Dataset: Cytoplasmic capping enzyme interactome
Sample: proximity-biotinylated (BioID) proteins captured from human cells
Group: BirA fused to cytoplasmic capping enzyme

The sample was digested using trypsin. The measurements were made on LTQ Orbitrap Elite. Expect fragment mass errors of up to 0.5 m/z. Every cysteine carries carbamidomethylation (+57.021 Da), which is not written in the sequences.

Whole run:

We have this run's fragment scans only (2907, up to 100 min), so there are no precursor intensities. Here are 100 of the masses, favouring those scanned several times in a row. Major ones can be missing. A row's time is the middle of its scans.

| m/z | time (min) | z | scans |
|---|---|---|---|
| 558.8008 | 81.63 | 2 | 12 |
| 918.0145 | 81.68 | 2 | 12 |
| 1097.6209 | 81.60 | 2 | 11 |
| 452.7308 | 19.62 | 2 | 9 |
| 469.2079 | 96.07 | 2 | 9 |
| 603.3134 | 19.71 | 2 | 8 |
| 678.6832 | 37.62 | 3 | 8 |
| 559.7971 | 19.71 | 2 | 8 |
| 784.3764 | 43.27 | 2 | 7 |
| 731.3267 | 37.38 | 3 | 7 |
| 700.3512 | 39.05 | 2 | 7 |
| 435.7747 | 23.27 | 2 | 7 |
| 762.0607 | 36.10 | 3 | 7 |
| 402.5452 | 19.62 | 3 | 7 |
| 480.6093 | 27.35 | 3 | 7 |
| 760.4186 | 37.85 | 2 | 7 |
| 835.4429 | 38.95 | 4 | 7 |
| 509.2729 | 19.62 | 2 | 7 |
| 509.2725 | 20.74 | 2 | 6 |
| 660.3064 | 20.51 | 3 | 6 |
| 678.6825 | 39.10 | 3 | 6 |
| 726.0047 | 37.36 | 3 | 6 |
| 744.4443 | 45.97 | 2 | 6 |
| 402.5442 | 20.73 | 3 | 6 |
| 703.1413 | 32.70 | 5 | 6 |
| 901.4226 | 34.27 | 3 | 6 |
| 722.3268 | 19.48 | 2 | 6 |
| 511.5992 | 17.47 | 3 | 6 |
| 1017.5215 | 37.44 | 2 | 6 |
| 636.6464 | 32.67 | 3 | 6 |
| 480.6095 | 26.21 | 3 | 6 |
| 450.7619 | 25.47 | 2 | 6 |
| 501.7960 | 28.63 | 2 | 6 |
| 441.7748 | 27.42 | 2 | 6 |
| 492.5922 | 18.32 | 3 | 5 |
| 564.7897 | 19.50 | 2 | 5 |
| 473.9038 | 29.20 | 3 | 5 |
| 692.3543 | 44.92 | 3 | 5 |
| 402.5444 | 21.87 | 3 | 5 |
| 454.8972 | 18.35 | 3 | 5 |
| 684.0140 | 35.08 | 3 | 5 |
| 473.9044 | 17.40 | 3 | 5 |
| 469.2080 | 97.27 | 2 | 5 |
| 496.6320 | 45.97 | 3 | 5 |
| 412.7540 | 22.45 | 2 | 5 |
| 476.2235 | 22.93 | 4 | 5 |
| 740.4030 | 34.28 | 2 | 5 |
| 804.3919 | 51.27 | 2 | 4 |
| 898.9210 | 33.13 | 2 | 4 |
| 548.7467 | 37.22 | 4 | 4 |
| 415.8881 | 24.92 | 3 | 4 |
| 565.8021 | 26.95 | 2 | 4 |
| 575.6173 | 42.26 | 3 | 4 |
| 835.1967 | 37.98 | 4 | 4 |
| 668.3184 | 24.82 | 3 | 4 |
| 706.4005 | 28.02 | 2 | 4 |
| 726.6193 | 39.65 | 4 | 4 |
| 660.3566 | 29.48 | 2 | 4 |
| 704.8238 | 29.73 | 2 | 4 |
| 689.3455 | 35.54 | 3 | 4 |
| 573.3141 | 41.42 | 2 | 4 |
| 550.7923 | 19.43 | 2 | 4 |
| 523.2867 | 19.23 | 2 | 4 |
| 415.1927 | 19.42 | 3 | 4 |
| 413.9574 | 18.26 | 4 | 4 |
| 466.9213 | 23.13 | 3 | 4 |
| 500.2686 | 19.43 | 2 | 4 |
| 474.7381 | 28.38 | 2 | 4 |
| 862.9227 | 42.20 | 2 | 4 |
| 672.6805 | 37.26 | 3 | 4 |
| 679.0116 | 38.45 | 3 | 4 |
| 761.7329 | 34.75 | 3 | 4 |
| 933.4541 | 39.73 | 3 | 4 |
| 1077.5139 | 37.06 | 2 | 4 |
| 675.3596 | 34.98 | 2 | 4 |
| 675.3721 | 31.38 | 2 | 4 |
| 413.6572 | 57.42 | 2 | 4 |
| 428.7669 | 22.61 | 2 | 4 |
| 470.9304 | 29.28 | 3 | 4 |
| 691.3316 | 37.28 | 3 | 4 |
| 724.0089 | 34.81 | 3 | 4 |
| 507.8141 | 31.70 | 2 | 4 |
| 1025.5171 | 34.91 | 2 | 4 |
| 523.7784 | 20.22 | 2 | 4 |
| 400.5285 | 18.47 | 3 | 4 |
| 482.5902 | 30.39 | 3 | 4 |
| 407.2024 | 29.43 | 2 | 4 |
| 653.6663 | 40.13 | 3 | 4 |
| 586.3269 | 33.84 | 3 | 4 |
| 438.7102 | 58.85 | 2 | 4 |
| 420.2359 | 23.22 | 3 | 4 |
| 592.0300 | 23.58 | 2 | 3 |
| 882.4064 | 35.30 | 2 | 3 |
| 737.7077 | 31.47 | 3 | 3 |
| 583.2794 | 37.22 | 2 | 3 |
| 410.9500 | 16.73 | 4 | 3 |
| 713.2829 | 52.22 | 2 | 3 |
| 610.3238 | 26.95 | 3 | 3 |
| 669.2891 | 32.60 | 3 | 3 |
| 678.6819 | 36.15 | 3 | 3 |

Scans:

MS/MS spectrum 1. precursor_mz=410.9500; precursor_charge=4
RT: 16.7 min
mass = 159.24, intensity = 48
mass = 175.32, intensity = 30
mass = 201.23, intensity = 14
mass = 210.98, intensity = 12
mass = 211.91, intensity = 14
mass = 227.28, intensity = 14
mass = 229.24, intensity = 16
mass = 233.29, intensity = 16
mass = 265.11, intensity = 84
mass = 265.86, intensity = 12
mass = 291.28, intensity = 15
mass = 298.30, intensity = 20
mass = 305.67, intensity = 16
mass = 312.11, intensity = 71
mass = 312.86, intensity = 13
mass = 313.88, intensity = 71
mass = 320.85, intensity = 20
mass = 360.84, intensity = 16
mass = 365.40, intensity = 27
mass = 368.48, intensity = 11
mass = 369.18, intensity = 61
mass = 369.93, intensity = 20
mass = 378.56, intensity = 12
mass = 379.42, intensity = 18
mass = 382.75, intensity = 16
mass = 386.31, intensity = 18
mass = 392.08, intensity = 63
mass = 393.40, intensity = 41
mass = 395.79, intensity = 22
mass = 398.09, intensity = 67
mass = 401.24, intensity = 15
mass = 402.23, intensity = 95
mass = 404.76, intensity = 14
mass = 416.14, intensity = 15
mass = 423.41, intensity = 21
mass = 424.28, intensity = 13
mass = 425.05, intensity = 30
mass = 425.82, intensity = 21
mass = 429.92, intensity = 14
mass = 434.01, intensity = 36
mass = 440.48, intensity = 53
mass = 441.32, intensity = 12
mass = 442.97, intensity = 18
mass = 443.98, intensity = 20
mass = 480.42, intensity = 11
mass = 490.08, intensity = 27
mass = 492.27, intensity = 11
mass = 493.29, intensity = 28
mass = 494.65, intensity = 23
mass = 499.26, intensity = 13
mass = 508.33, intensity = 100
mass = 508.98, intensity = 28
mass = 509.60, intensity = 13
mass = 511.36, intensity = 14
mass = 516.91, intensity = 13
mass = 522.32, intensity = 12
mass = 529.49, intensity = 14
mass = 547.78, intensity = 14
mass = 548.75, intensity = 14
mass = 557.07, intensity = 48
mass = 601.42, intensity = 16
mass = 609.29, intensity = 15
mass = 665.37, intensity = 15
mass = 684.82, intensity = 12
Putative peptide: RKEDEVEEWQHR
Certainty: firm
Identified fragments:
- y1, 175.32
- y2, 312.11
- y3, 440.48
- y4^2+, 313.88
- y6^2+, 442.97
- y8^2+, 557.07
- b4, 529.49
- b6^2+, 379.42
- b7^2+, 443.98
- b8^2+, 508.33
- b9^2+, 601.42
- b10^2+, 665.37
- b4-H2O, 511.36
- a3, 386.31
- imm. W, 159.24
- y3 isotope, 441.32

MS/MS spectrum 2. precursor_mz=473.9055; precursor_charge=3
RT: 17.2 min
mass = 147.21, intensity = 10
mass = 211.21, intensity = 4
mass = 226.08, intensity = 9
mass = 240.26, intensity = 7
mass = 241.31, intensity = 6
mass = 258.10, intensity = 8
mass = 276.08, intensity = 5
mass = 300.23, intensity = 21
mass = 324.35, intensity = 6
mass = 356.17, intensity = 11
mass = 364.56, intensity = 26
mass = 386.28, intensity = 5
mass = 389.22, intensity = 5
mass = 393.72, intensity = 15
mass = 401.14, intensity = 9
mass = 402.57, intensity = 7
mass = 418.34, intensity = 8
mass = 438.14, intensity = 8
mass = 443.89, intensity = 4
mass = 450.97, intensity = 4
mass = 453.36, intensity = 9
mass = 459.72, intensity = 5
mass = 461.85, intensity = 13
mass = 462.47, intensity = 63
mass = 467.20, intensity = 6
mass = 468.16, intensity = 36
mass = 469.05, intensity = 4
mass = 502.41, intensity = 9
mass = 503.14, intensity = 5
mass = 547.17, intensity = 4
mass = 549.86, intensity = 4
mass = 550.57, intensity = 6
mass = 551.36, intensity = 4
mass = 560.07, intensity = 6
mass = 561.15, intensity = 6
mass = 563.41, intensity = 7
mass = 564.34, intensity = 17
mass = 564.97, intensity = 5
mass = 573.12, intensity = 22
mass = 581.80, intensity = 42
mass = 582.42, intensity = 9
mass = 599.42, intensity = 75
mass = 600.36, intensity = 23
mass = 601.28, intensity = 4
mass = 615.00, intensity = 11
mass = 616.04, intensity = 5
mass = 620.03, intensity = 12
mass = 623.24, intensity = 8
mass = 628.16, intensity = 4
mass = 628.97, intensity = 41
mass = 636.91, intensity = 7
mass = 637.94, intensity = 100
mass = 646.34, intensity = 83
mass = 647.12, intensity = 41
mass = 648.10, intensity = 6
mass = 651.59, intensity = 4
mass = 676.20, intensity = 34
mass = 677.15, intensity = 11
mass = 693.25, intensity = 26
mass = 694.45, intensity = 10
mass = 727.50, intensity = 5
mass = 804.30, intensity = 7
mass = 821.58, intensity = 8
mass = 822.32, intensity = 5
Putative peptide: KECCDKPLLEK
Certainty: firm
Identified fragments:
- y1, 147.21
- y3, 389.22
- y4, 502.41
- y5, 599.42
- y5^2+, 300.23
- y6, 727.50
- y6^2+, 364.56
- y9^2+, 581.80
- y10^2+, 646.34
- b3, 418.34
- b5, 693.25
- b6, 821.58
- b7^2+, 459.72
- b2-H2O, 240.26
- b3-NH3, 401.14
- b2 or y2-H2O, 258.10
- b9^2+ or y9-H2O^2+, 573.12
- precursor-H2O^3+, 468.16
- y5 isotope, 600.36
- b5 isotope, 694.45

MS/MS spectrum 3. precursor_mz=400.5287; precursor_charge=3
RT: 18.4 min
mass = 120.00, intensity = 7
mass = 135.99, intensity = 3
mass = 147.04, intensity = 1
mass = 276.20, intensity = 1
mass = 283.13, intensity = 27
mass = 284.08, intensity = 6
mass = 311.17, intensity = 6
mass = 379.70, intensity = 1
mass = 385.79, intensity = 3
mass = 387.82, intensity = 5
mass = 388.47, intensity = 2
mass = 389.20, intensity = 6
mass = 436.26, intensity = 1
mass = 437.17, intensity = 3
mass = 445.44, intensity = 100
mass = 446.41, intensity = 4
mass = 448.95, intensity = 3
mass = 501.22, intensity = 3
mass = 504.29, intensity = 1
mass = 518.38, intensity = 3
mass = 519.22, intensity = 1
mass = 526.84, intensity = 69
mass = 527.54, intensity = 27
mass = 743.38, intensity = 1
Putative peptide: FYDRNDIEK
Certainty: firm
Identified fragments:
- y2, 276.20
- y3, 389.20
- y4, 504.29
- y6^2+, 387.82
- y7^2+, 445.44
- y8^2+, 526.84
- b2, 311.17
- b8^2+, 527.54
- imm. Y, 135.99

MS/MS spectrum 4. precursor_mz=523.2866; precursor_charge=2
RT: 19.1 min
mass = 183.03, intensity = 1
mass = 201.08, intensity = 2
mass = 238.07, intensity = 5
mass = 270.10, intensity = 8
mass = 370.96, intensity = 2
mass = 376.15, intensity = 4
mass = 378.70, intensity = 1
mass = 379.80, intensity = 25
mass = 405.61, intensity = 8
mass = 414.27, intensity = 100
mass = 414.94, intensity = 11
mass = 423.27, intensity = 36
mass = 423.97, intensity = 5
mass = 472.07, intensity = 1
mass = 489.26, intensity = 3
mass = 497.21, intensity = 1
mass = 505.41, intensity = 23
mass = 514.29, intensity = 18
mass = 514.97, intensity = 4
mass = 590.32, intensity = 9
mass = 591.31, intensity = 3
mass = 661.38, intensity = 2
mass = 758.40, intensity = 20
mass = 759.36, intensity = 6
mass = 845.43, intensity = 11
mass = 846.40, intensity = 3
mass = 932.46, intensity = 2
Putative peptide: LSSPATLNSR
Certainty: firm
Identified fragments:
- y3, 376.15
- y4, 489.26
- y5, 590.32
- y6, 661.38
- y7, 758.40
- y7^2+, 379.80
- y8, 845.43
- y8^2+, 423.27
- y9, 932.46
- b2, 201.08
- y8-H2O^2+, 414.27
- b3-H2O, 270.10
- precursor-H2O^2+, 514.29
- y5 isotope, 591.31
- y7 isotope, 759.36
- y8 isotope, 846.40

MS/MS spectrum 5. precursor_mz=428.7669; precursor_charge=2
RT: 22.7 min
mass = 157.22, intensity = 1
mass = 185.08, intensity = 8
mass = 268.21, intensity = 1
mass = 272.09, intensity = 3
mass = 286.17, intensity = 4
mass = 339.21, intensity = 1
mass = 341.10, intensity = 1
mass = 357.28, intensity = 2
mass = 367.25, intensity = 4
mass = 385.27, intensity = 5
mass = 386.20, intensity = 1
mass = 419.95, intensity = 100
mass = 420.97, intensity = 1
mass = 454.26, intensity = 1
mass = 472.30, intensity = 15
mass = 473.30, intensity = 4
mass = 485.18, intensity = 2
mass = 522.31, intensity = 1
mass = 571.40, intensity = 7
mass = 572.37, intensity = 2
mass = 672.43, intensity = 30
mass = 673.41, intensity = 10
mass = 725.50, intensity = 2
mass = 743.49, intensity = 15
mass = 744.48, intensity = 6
Putative peptide: VTIASLPR
Certainty: fair
Identified fragments:
- a3, 286.17
- y4 or b5, 472.30
- precursor-H2O^2+, 419.95

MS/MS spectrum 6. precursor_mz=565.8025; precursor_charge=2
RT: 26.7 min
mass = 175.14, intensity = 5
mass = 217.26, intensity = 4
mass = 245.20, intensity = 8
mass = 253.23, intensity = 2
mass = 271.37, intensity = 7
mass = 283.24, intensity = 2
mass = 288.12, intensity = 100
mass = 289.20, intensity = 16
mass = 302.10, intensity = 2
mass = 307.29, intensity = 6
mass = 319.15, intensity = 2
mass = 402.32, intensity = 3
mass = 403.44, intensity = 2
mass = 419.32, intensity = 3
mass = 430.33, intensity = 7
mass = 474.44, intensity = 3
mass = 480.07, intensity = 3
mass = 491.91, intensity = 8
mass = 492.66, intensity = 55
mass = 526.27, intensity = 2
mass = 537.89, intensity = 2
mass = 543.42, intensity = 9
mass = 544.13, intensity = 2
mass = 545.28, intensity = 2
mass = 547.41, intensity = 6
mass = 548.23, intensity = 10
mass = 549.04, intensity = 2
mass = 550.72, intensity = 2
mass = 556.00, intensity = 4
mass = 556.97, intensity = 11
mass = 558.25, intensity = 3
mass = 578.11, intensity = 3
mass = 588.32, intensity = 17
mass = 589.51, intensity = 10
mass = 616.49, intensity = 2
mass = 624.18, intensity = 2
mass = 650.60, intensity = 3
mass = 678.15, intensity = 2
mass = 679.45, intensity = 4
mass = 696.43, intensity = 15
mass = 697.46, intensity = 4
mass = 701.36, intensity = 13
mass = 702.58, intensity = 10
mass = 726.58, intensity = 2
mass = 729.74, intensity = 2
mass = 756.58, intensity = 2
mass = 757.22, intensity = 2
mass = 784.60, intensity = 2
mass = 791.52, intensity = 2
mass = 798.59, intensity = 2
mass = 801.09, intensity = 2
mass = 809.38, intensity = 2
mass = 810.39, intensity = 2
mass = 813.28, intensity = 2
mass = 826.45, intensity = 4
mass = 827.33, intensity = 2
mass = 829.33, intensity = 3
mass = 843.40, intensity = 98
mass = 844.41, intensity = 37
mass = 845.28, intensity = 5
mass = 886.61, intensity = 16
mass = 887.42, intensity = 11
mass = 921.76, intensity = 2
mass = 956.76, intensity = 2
Putative peptide: FPGQLNADLR
Certainty: firm
Identified fragments:
- y1, 175.14
- y2, 288.12
- y4, 474.44
- y5, 588.32
- y6, 701.36
- y7, 829.33
- y8, 886.61
- y9^2+, 492.66
- b2, 245.20
- b4, 430.33
- b5, 543.42
- b8, 843.40
- b5-NH3, 526.27
- b8-NH3, 826.45
- a2, 217.26
- a4, 402.32
- precursor-H2O^2+, 556.97
- b8-NH3 isotope, 827.33
- b8 isotope, 844.41
- y8 isotope, 887.42

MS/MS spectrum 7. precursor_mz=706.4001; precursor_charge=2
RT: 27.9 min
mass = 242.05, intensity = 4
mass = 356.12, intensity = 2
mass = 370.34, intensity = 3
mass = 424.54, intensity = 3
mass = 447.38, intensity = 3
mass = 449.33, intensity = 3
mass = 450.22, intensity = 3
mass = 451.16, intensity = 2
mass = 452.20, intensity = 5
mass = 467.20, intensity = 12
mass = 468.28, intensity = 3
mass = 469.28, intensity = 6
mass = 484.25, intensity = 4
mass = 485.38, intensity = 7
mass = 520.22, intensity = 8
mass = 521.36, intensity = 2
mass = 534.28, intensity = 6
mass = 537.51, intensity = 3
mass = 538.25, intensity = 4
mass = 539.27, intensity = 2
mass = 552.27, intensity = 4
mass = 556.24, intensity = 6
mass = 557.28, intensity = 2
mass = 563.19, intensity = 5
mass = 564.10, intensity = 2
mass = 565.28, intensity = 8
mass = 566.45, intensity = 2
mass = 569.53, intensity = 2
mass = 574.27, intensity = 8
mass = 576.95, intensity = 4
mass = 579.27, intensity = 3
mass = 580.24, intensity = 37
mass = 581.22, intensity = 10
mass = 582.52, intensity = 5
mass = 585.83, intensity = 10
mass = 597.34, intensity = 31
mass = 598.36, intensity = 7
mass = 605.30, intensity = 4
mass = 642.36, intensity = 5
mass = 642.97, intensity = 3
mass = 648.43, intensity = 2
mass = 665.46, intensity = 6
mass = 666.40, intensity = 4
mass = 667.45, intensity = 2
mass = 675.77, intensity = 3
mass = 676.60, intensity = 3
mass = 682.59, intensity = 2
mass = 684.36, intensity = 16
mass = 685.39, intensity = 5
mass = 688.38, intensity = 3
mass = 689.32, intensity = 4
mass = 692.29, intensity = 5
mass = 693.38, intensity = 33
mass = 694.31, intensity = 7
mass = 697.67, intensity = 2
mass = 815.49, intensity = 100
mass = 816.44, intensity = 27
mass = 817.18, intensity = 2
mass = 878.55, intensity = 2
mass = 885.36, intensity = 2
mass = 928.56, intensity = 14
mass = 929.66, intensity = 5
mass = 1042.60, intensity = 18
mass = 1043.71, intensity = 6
Putative peptide: GALQNIIPASTGAAK
Certainty: firm
Identified fragments:
- y5, 447.38
- y6, 534.28
- y7, 605.30
- y9, 815.49
- y10, 928.56
- y11, 1042.60
- y12^2+, 585.83
- y13^2+, 642.36
- b4, 370.34
- b5, 484.25
- b6, 597.34
- b9, 878.55
- y8-H2O, 684.36
- b5-NH3, 467.20
- b6-H2O, 579.27
- b6-NH3, 580.24
- b7-NH3, 693.38
- b5-NH3 isotope, 468.28
- b6-NH3 isotope, 581.22
- b6 isotope, 598.36
- b7-NH3 isotope, 694.31
- y9 isotope, 816.44
- y10 isotope, 929.66
- y11 isotope, 1043.71

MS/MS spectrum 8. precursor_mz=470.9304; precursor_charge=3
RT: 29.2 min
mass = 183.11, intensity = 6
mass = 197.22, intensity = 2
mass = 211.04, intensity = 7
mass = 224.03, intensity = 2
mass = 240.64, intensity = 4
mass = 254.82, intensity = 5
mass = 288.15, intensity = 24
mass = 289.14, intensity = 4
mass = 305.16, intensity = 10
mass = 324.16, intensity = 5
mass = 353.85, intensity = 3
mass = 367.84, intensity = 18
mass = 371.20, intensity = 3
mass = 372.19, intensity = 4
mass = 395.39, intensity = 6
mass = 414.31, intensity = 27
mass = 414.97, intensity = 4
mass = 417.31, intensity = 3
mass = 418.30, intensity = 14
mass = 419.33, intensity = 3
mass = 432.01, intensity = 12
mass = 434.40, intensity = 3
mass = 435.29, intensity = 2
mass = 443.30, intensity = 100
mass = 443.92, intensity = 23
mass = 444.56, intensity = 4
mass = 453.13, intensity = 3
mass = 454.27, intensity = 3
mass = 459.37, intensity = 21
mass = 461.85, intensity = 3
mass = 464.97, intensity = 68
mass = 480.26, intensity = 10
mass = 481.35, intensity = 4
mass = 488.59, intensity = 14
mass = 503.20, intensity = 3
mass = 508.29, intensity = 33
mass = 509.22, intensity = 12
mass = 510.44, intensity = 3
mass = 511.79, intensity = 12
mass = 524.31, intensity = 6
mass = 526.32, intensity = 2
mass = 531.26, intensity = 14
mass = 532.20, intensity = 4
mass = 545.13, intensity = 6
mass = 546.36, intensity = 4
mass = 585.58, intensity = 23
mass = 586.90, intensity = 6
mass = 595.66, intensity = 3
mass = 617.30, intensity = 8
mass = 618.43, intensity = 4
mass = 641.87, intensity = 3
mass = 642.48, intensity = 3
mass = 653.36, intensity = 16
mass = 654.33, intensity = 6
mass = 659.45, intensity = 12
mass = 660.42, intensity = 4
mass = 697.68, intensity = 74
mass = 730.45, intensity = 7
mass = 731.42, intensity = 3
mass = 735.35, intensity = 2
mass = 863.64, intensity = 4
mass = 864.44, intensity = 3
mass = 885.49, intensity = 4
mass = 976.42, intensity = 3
Putative peptide: QLFHPEQLITGK
Certainty: fair
Competing matches: QIFHPEQLITGK - speculative
Identified fragments (top candidate):
- y3, 305.16
- y4, 418.30
- y5, 531.26
- y6, 659.45
- y8, 885.49
- y8^2+, 443.30
- y9^2+, 511.79
- y10^2+, 585.58
- y11^2+, 641.87
- b4, 526.32
- y3-NH3, 288.15
- b3-H2O, 371.20
- b3-NH3, 372.19
- b4-H2O, 508.29
- b6-H2O^2+, 367.84
- b7-H2O^2+, 432.01
- precursor-H2O^3+, 464.97
- y4 isotope, 419.33
- b4-H2O isotope, 509.22
- y5 isotope, 532.20
- y6 isotope, 660.42

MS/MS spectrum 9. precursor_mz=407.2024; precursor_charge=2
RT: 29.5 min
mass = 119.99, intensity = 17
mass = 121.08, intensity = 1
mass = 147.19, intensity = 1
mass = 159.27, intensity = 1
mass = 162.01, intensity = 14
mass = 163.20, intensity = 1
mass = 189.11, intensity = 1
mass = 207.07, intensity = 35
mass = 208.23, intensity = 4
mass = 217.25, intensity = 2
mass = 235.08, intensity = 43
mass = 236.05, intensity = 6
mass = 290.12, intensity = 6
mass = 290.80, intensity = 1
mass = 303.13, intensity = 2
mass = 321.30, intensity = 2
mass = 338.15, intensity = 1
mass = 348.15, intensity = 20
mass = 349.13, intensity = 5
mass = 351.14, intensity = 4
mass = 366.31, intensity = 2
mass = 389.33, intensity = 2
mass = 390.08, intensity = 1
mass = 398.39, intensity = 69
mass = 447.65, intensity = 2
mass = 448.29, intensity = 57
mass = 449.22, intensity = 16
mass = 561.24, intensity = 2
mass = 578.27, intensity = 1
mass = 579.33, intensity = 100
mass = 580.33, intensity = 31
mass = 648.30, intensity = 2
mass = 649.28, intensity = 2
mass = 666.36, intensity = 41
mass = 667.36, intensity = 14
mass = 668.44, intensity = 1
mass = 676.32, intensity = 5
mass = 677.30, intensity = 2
Putative peptide: FSMPGFK
Certainty: firm
Identified fragments:
- y1, 147.19
- y3, 351.14
- y4, 448.29
- y5, 579.33
- y5^2+, 290.12
- y6, 666.36
- b2, 235.08
- b3, 366.31
- b6, 667.36
- y5-H2O, 561.24
- b3-H2O, 348.15
- a2, 207.07
- precursor-H2O^2+, 398.39
- y4 isotope, 449.22
- y5 isotope, 580.33
- b6 isotope, 668.44

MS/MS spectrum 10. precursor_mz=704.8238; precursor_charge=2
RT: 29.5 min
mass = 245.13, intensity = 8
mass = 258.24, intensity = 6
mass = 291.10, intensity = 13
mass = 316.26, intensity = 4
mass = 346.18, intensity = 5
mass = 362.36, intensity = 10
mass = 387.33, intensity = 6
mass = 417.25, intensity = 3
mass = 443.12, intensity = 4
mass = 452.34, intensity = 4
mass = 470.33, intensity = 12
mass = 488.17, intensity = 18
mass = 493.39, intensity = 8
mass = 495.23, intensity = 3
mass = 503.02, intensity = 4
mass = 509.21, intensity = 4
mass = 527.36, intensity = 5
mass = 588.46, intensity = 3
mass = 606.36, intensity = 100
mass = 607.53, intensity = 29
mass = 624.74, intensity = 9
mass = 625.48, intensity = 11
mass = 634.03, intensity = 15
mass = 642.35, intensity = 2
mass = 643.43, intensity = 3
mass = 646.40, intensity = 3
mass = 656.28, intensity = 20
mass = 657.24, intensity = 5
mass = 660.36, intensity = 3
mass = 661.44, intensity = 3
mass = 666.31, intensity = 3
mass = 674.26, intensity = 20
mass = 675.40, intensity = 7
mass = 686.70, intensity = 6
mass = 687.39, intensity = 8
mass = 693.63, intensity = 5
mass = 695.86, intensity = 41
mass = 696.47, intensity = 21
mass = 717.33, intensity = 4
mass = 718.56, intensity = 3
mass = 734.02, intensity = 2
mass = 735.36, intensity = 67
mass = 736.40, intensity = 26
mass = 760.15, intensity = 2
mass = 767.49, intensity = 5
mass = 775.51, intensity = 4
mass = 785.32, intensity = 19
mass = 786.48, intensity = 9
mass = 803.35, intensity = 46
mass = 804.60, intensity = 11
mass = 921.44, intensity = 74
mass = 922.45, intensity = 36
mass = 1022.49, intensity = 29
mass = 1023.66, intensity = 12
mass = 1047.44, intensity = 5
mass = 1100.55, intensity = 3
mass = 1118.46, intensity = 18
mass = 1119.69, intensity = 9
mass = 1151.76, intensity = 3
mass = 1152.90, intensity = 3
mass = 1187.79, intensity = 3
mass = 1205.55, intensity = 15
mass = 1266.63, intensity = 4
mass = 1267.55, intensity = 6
Putative peptide: AADETWEPFASGK
Certainty: firm
Identified fragments:
- y3, 291.10
- y4, 362.36
- y5, 509.21
- y6, 606.36
- y7, 735.36
- y8, 921.44
- y9, 1022.49
- y11, 1266.63
- y11^2+, 634.03
- b3, 258.24
- b5, 488.17
- b6, 674.26
- b7, 803.35
- b9, 1047.44
- b10, 1118.46
- b11, 1205.55
- y7-H2O, 717.33
- y11-H2O^2+, 624.74
- b5-H2O, 470.33
- b6-H2O, 656.28
- b7-H2O, 785.32
- b10-H2O, 1100.55
- precursor-H2O^2+, 695.86
- y6 isotope, 607.53
- b6 isotope, 675.40
- y7 isotope, 736.40
- b7-H2O isotope, 786.48
- y8 isotope, 922.45
- y9 isotope, 1023.66

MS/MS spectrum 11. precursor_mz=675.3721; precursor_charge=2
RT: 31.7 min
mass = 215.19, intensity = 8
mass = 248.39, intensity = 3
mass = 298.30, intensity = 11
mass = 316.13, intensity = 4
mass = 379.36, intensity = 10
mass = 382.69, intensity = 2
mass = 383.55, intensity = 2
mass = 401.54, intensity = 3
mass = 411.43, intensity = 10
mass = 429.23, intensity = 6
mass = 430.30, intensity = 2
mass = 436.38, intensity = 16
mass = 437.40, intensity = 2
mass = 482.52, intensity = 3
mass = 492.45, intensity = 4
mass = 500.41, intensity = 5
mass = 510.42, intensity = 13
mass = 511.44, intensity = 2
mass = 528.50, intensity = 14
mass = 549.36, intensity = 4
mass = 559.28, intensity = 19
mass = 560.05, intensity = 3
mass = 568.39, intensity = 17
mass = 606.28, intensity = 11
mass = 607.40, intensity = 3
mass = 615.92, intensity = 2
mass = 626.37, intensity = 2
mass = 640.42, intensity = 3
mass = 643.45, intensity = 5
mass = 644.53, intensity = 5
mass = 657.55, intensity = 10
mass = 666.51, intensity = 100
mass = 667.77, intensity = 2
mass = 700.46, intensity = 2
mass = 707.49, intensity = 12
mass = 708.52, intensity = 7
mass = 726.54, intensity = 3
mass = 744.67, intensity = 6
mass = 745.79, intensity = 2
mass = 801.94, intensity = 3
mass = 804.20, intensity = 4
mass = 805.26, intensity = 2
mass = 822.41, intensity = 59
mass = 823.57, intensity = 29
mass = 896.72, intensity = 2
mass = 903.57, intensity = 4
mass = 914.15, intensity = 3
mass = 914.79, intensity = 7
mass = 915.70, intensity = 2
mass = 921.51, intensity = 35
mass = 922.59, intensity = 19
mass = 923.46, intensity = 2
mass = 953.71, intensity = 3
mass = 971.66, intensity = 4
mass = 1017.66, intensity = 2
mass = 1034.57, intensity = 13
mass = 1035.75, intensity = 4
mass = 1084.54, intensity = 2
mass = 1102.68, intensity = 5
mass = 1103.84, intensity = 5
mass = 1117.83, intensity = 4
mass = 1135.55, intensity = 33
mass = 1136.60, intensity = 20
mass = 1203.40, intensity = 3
Putative peptide: TLTIVDTGIGMTK
Certainty: tentative
Competing matches: TLTLVDTGIGMTK - tentative
Identified fragments (top candidate):
- y2, 248.39
- y3, 379.36
- y4, 436.38
- y5, 549.36
- y6, 606.28
- y7, 707.49
- y8, 822.41
- y9, 921.51
- y10, 1034.57
- y11, 1135.55
- y11^2+, 568.39
- b2, 215.19
- b3, 316.13
- b4, 429.23
- b5, 528.50
- b6, 643.45
- b7, 744.67
- b10, 971.66
- b11, 1102.68
- y9-H2O, 903.57
- y11-H2O^2+, 559.28
- b3-H2O, 298.30
- b4-H2O, 411.43
- b5-H2O, 510.42
- b7-H2O, 726.54
- b9-H2O, 896.72
- b10-H2O, 953.71
- b11-H2O, 1084.54
- a5, 500.41
- precursor-H2O^2+, 666.51
- b4 isotope, 430.30
- y4 isotope, 437.40
- b5-H2O isotope, 511.44
- y6 isotope, 607.40
- y7 isotope, 708.52
- b7 isotope, 745.79
- y8 isotope, 823.57
- y9 isotope, 922.59
- y10 isotope, 1035.75
- y11 isotope, 1136.60

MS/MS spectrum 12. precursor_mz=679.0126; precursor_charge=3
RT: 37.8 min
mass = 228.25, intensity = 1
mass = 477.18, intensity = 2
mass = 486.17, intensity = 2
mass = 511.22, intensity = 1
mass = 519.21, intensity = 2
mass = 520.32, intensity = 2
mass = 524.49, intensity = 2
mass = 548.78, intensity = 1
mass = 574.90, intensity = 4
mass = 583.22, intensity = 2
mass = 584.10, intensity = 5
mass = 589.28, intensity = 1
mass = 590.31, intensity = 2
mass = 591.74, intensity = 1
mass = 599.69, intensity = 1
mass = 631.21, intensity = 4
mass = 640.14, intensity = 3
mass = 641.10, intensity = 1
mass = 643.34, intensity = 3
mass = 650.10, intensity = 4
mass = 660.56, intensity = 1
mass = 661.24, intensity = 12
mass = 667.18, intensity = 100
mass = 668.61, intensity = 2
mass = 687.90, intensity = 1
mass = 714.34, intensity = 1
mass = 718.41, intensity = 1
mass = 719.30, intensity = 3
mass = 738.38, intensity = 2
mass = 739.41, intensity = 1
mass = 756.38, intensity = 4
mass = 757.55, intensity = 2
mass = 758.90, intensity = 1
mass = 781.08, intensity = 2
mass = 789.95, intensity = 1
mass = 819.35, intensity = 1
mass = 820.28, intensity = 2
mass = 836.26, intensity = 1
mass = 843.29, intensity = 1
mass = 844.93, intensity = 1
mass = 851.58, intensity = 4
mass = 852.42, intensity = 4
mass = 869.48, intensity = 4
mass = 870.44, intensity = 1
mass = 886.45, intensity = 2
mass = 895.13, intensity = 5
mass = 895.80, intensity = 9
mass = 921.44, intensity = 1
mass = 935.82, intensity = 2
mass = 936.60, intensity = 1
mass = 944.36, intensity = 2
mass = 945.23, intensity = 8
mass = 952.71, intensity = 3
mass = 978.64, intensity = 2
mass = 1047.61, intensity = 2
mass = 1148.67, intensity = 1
Putative peptide: INTQWLLTSGTTEAN[Deamidated]AWK
Certainty: good
Identified fragments:
- y6, 719.30
- y7, 820.28
- y11^2+, 584.10
- b5, 643.34
- b6, 756.38
- b7, 869.48
- b17^2+, 945.23
- y11-H2O^2+, 574.90
- y12-H2O^2+, 631.21
- b7-H2O, 851.58
- y16-H2O^2+ or y16-NH3^2+, 895.80
- b6 isotope, 757.55
- b7 isotope, 870.44

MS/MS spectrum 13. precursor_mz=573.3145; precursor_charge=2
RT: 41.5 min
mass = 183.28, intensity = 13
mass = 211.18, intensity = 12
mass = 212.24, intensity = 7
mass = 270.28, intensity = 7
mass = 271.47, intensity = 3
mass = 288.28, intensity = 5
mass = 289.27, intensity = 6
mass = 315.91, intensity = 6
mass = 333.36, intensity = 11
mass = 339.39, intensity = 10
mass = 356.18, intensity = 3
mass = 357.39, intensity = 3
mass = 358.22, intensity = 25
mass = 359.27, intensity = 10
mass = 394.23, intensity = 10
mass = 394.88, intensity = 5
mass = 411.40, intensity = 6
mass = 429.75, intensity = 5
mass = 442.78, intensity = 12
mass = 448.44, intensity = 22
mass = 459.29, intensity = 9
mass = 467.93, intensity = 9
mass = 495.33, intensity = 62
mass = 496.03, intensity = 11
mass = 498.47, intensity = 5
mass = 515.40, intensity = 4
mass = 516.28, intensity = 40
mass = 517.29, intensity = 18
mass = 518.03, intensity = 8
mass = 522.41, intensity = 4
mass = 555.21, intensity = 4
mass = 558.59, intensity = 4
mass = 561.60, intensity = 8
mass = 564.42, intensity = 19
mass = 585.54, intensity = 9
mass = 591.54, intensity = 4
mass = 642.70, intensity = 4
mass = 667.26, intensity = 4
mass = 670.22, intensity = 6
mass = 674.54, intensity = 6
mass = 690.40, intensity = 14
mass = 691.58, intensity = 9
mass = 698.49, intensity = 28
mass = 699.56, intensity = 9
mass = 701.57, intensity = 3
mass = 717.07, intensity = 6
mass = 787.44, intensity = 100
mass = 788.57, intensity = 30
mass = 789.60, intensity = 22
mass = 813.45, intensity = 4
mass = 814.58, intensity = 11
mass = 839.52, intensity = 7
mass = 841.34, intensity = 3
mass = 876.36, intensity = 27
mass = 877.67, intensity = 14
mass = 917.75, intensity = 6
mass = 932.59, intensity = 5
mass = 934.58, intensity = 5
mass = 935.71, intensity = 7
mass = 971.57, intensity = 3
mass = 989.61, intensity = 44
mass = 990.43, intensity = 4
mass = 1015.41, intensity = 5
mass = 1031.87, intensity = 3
Putative peptide: GVISDILDWK
Certainty: firm
Identified fragments:
- y2, 333.36
- y3, 448.44
- y4, 561.60
- y5, 674.54
- y7, 876.36
- y8, 989.61
- y8^2+, 495.33
- b3, 270.28
- b6, 585.54
- b7, 698.49
- b8, 813.45
- b4-H2O, 339.39
- precursor-H2O^2+, 564.42
- b7 isotope, 699.56
- y8 isotope, 990.43

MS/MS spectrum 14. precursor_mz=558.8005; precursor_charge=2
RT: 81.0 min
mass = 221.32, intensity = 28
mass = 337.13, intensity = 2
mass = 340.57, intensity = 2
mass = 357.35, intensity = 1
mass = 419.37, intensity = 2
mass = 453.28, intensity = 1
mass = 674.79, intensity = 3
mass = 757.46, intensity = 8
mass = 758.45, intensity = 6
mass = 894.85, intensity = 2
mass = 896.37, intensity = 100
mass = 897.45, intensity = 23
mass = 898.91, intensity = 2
Putative peptide: YGDHTLRVR
Certainty: tentative
Identified fragments:
- y7, 896.37
- b2, 221.32
- y7 isotope, 897.45

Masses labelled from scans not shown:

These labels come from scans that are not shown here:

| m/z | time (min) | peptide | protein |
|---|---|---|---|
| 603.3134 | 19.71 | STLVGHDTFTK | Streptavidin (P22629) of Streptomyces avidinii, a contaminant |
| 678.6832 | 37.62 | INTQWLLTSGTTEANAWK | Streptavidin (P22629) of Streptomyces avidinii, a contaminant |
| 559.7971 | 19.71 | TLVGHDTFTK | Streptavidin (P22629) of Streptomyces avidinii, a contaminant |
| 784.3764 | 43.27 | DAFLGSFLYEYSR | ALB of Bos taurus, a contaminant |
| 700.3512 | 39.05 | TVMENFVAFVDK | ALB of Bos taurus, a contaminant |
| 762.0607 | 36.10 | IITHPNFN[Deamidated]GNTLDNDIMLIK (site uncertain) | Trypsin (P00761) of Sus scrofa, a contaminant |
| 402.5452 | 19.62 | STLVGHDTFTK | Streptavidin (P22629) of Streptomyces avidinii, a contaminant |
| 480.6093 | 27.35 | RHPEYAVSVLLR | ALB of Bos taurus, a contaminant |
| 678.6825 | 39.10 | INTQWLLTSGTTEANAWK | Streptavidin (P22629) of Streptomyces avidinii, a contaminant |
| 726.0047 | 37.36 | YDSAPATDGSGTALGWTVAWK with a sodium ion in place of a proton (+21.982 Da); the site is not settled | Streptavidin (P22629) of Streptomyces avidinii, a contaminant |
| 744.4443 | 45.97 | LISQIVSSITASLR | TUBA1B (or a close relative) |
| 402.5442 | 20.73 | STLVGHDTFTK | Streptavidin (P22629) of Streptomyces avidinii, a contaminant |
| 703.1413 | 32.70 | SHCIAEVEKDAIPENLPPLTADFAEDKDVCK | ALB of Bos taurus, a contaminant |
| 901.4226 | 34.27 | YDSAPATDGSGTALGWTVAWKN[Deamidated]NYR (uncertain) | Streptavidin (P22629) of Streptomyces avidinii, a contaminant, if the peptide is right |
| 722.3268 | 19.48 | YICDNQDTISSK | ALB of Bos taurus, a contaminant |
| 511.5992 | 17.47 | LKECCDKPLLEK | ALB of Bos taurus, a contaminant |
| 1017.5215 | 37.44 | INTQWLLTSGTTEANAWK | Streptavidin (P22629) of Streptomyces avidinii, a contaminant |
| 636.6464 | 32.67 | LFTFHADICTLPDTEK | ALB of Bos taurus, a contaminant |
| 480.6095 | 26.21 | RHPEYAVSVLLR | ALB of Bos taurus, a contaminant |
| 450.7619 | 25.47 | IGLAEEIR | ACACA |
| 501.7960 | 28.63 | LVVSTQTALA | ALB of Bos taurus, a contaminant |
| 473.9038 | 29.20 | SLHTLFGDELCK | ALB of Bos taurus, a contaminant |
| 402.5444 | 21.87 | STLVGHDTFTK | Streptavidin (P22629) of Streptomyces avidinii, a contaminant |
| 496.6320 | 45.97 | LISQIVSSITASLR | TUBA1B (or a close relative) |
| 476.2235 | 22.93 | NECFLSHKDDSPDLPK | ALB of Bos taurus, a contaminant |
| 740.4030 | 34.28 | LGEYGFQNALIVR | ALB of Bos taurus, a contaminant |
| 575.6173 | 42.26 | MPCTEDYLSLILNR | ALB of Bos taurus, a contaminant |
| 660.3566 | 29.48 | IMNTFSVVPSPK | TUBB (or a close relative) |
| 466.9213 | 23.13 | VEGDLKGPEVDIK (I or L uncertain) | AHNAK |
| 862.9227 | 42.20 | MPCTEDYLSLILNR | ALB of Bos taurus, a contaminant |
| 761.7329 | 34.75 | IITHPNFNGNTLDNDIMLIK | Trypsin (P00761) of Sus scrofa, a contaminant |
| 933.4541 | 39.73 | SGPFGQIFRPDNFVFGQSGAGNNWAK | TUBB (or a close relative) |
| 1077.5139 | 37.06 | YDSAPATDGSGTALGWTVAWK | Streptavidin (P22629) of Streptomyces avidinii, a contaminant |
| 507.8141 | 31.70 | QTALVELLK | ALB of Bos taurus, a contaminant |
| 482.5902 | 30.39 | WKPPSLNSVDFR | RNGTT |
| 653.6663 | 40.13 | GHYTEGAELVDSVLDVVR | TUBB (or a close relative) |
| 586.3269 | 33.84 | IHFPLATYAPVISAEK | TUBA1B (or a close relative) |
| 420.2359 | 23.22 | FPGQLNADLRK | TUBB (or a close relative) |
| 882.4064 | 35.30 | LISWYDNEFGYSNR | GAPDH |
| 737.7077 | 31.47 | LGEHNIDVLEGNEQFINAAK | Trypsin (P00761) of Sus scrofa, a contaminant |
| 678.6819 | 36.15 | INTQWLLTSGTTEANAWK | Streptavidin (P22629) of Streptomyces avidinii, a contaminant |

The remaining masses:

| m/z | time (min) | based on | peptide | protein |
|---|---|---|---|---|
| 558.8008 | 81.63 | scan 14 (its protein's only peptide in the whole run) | YGDHTLRVR (uncertain) | IL10RB, if the peptide is right (rests on one peptide) |
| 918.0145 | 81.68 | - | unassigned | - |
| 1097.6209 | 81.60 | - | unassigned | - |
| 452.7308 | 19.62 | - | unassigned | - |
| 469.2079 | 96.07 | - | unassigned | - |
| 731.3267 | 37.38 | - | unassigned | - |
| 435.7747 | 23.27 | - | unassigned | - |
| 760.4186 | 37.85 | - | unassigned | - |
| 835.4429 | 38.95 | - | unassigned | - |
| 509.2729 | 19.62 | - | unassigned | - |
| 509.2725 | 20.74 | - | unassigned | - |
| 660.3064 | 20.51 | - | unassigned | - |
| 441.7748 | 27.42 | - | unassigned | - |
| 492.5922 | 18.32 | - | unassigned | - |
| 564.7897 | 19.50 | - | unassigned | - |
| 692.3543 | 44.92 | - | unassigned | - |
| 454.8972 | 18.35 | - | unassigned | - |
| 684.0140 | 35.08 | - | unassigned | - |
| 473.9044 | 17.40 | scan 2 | KECCDKPLLEK | ALB of Bos taurus, a contaminant |
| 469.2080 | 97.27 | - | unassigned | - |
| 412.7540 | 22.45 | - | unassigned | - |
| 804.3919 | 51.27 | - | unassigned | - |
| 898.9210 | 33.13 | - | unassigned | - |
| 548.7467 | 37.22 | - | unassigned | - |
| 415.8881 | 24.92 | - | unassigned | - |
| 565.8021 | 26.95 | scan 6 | FPGQLNADLR | TUBB (or a close relative) |
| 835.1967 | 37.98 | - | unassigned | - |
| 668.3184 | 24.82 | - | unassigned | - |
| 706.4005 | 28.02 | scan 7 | GALQNIIPASTGAAK | GAPDH |
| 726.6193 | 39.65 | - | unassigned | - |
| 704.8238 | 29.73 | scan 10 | AADETWEPFASGK | TTR of Bos taurus, a contaminant |
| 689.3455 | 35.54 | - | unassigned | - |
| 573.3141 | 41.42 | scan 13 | GVISDILDWK | ACACA |
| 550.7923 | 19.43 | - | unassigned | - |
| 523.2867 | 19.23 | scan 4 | LSSPATLNSR | Trypsin (P00761) of Sus scrofa, a contaminant |
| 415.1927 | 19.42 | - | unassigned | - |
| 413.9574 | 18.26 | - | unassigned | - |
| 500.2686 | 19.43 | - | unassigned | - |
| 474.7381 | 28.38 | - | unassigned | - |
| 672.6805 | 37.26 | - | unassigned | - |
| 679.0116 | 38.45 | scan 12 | INTQWLLTSGTTEAN[Deamidated]AWK | Streptavidin (P22629) of Streptomyces avidinii, a contaminant |
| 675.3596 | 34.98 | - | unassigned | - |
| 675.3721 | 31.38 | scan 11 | TLTIVDTGIGMTK (I or L uncertain) | HSP90AB1 (or a close relative) |
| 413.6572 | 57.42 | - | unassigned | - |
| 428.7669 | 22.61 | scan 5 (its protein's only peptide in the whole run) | VTIASLPR (uncertain) | IRAG2, if the peptide is right (rests on one peptide) |
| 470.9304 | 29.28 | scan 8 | QLFHPEQLITGK (I or L uncertain) | TUBA1B (or a close relative) |
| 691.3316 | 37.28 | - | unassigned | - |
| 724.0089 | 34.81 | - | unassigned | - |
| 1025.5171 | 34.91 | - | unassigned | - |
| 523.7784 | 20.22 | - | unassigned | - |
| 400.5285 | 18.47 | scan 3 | FYDRNDIEK | RNGTT |
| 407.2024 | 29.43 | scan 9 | FSMPGFK | AHNAK |
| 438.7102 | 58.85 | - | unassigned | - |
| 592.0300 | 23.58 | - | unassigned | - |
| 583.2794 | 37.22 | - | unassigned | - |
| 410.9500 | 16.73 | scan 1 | RKEDEVEEWQHR | EZR |
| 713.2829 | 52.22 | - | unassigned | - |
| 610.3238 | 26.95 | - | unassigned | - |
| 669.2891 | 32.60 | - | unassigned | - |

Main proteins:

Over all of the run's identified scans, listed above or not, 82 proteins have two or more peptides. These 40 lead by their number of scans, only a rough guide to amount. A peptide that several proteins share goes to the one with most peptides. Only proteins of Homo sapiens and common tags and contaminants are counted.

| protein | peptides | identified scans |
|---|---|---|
| Streptavidin (P22629, Streptomyces avidinii), a common contaminant | 11 | 404 |
| Albumin (ALB, P02769, Bos taurus), a common contaminant | 51 | 204 |
| Neuroblast differentiation-associated protein AHNAK (AHNAK, Q09666) | 86 | 122 |
| Acetyl-CoA carboxylase 1 (ACACA, Q13085) | 50 | 66 |
| Filamin-A (FLNA, P21333) | 42 | 61 |
| Tubulin beta chain (TUBB, P07437) | 20 | 55 |
| Glyceraldehyde-3-phosphate dehydrogenase (GAPDH, P04406) | 16 | 42 |
| Tubulin alpha-1B chain (TUBA1B, P68363) (or a close relative) | 13 | 41 |
| Fatty acid synthase (FASN, P49327) | 23 | 29 |
| mRNA-capping enzyme (RNGTT, O60942) | 12 | 26 |
| Heat shock cognate 71 kDa protein (HSPA8, P11142) | 18 | 25 |
| Alpha-enolase (ENO1, P06733) | 12 | 25 |
| Trypsin (P00761, Sus scrofa), a common contaminant | 4 | 25 |
| Heat shock protein HSP 90-beta (HSP90AB1, P08238) | 15 | 24 |
| Myosin-9 (MYH9, P35579) | 21 | 23 |
| Pyruvate kinase PKM (PKM, P14618) | 15 | 20 |
| Actin, cytoplasmic 2 (ACTG1, P63261) | 11 | 20 |
| Bifunctional ligase/repressor BirA (birA, P06709, Escherichia coli), a common contaminant | 11 | 20 |
| 60 kDa heat shock protein, mitochondrial (HSPD1, P10809) | 10 | 18 |
| Annexin A2 (ANXA2, P07355) | 11 | 15 |
| Triosephosphate isomerase (TPI1, P60174) | 10 | 14 |
| L-lactate dehydrogenase B chain (LDHB, P07195) | 9 | 13 |
| Elongation factor 1-alpha 1 (EEF1A1, P68104) (or a close relative) | 6 | 11 |
| Protein disulfide-isomerase (P4HB, P07237) | 8 | 10 |
| Peroxiredoxin-1 (PRDX1, Q06830) | 7 | 10 |
| Ezrin (EZR, P15311) | 5 | 10 |
| Transthyretin (TTR, O46375, Bos taurus), a common contaminant | 5 | 10 |
| Elongation factor 2 (EEF2, P13639) | 9 | 9 |
| Endoplasmic reticulum chaperone BiP (HSPA5, P11021) | 9 | 9 |
| Protein disulfide-isomerase A3 (PDIA3, P30101) | 8 | 9 |
| T-complex protein 1 subunit theta (CCT8, P50990) | 7 | 8 |
| 14-3-3 protein zeta/delta (YWHAZ, P63104) | 5 | 8 |
| Transgelin-2 (TAGLN2, P37802) | 6 | 7 |
| Peptidyl-prolyl cis-trans isomerase A (PPIA, P62937) | 5 | 7 |
| L-lactate dehydrogenase A chain (LDHA, P00338) | 5 | 7 |
| Stress-70 protein, mitochondrial (HSPA9, P38646) | 6 | 6 |
| Annexin A1 (ANXA1, P04083) | 6 | 6 |
| Keratin, type II cytoskeletal 1 (KRT1, P04264), a common contaminant | 6 | 6 |
| Elongation factor 1-delta (EEF1D, P29692) | 5 | 6 |
| Malate dehydrogenase, mitochondrial (MDH2, P40926) | 5 | 6 |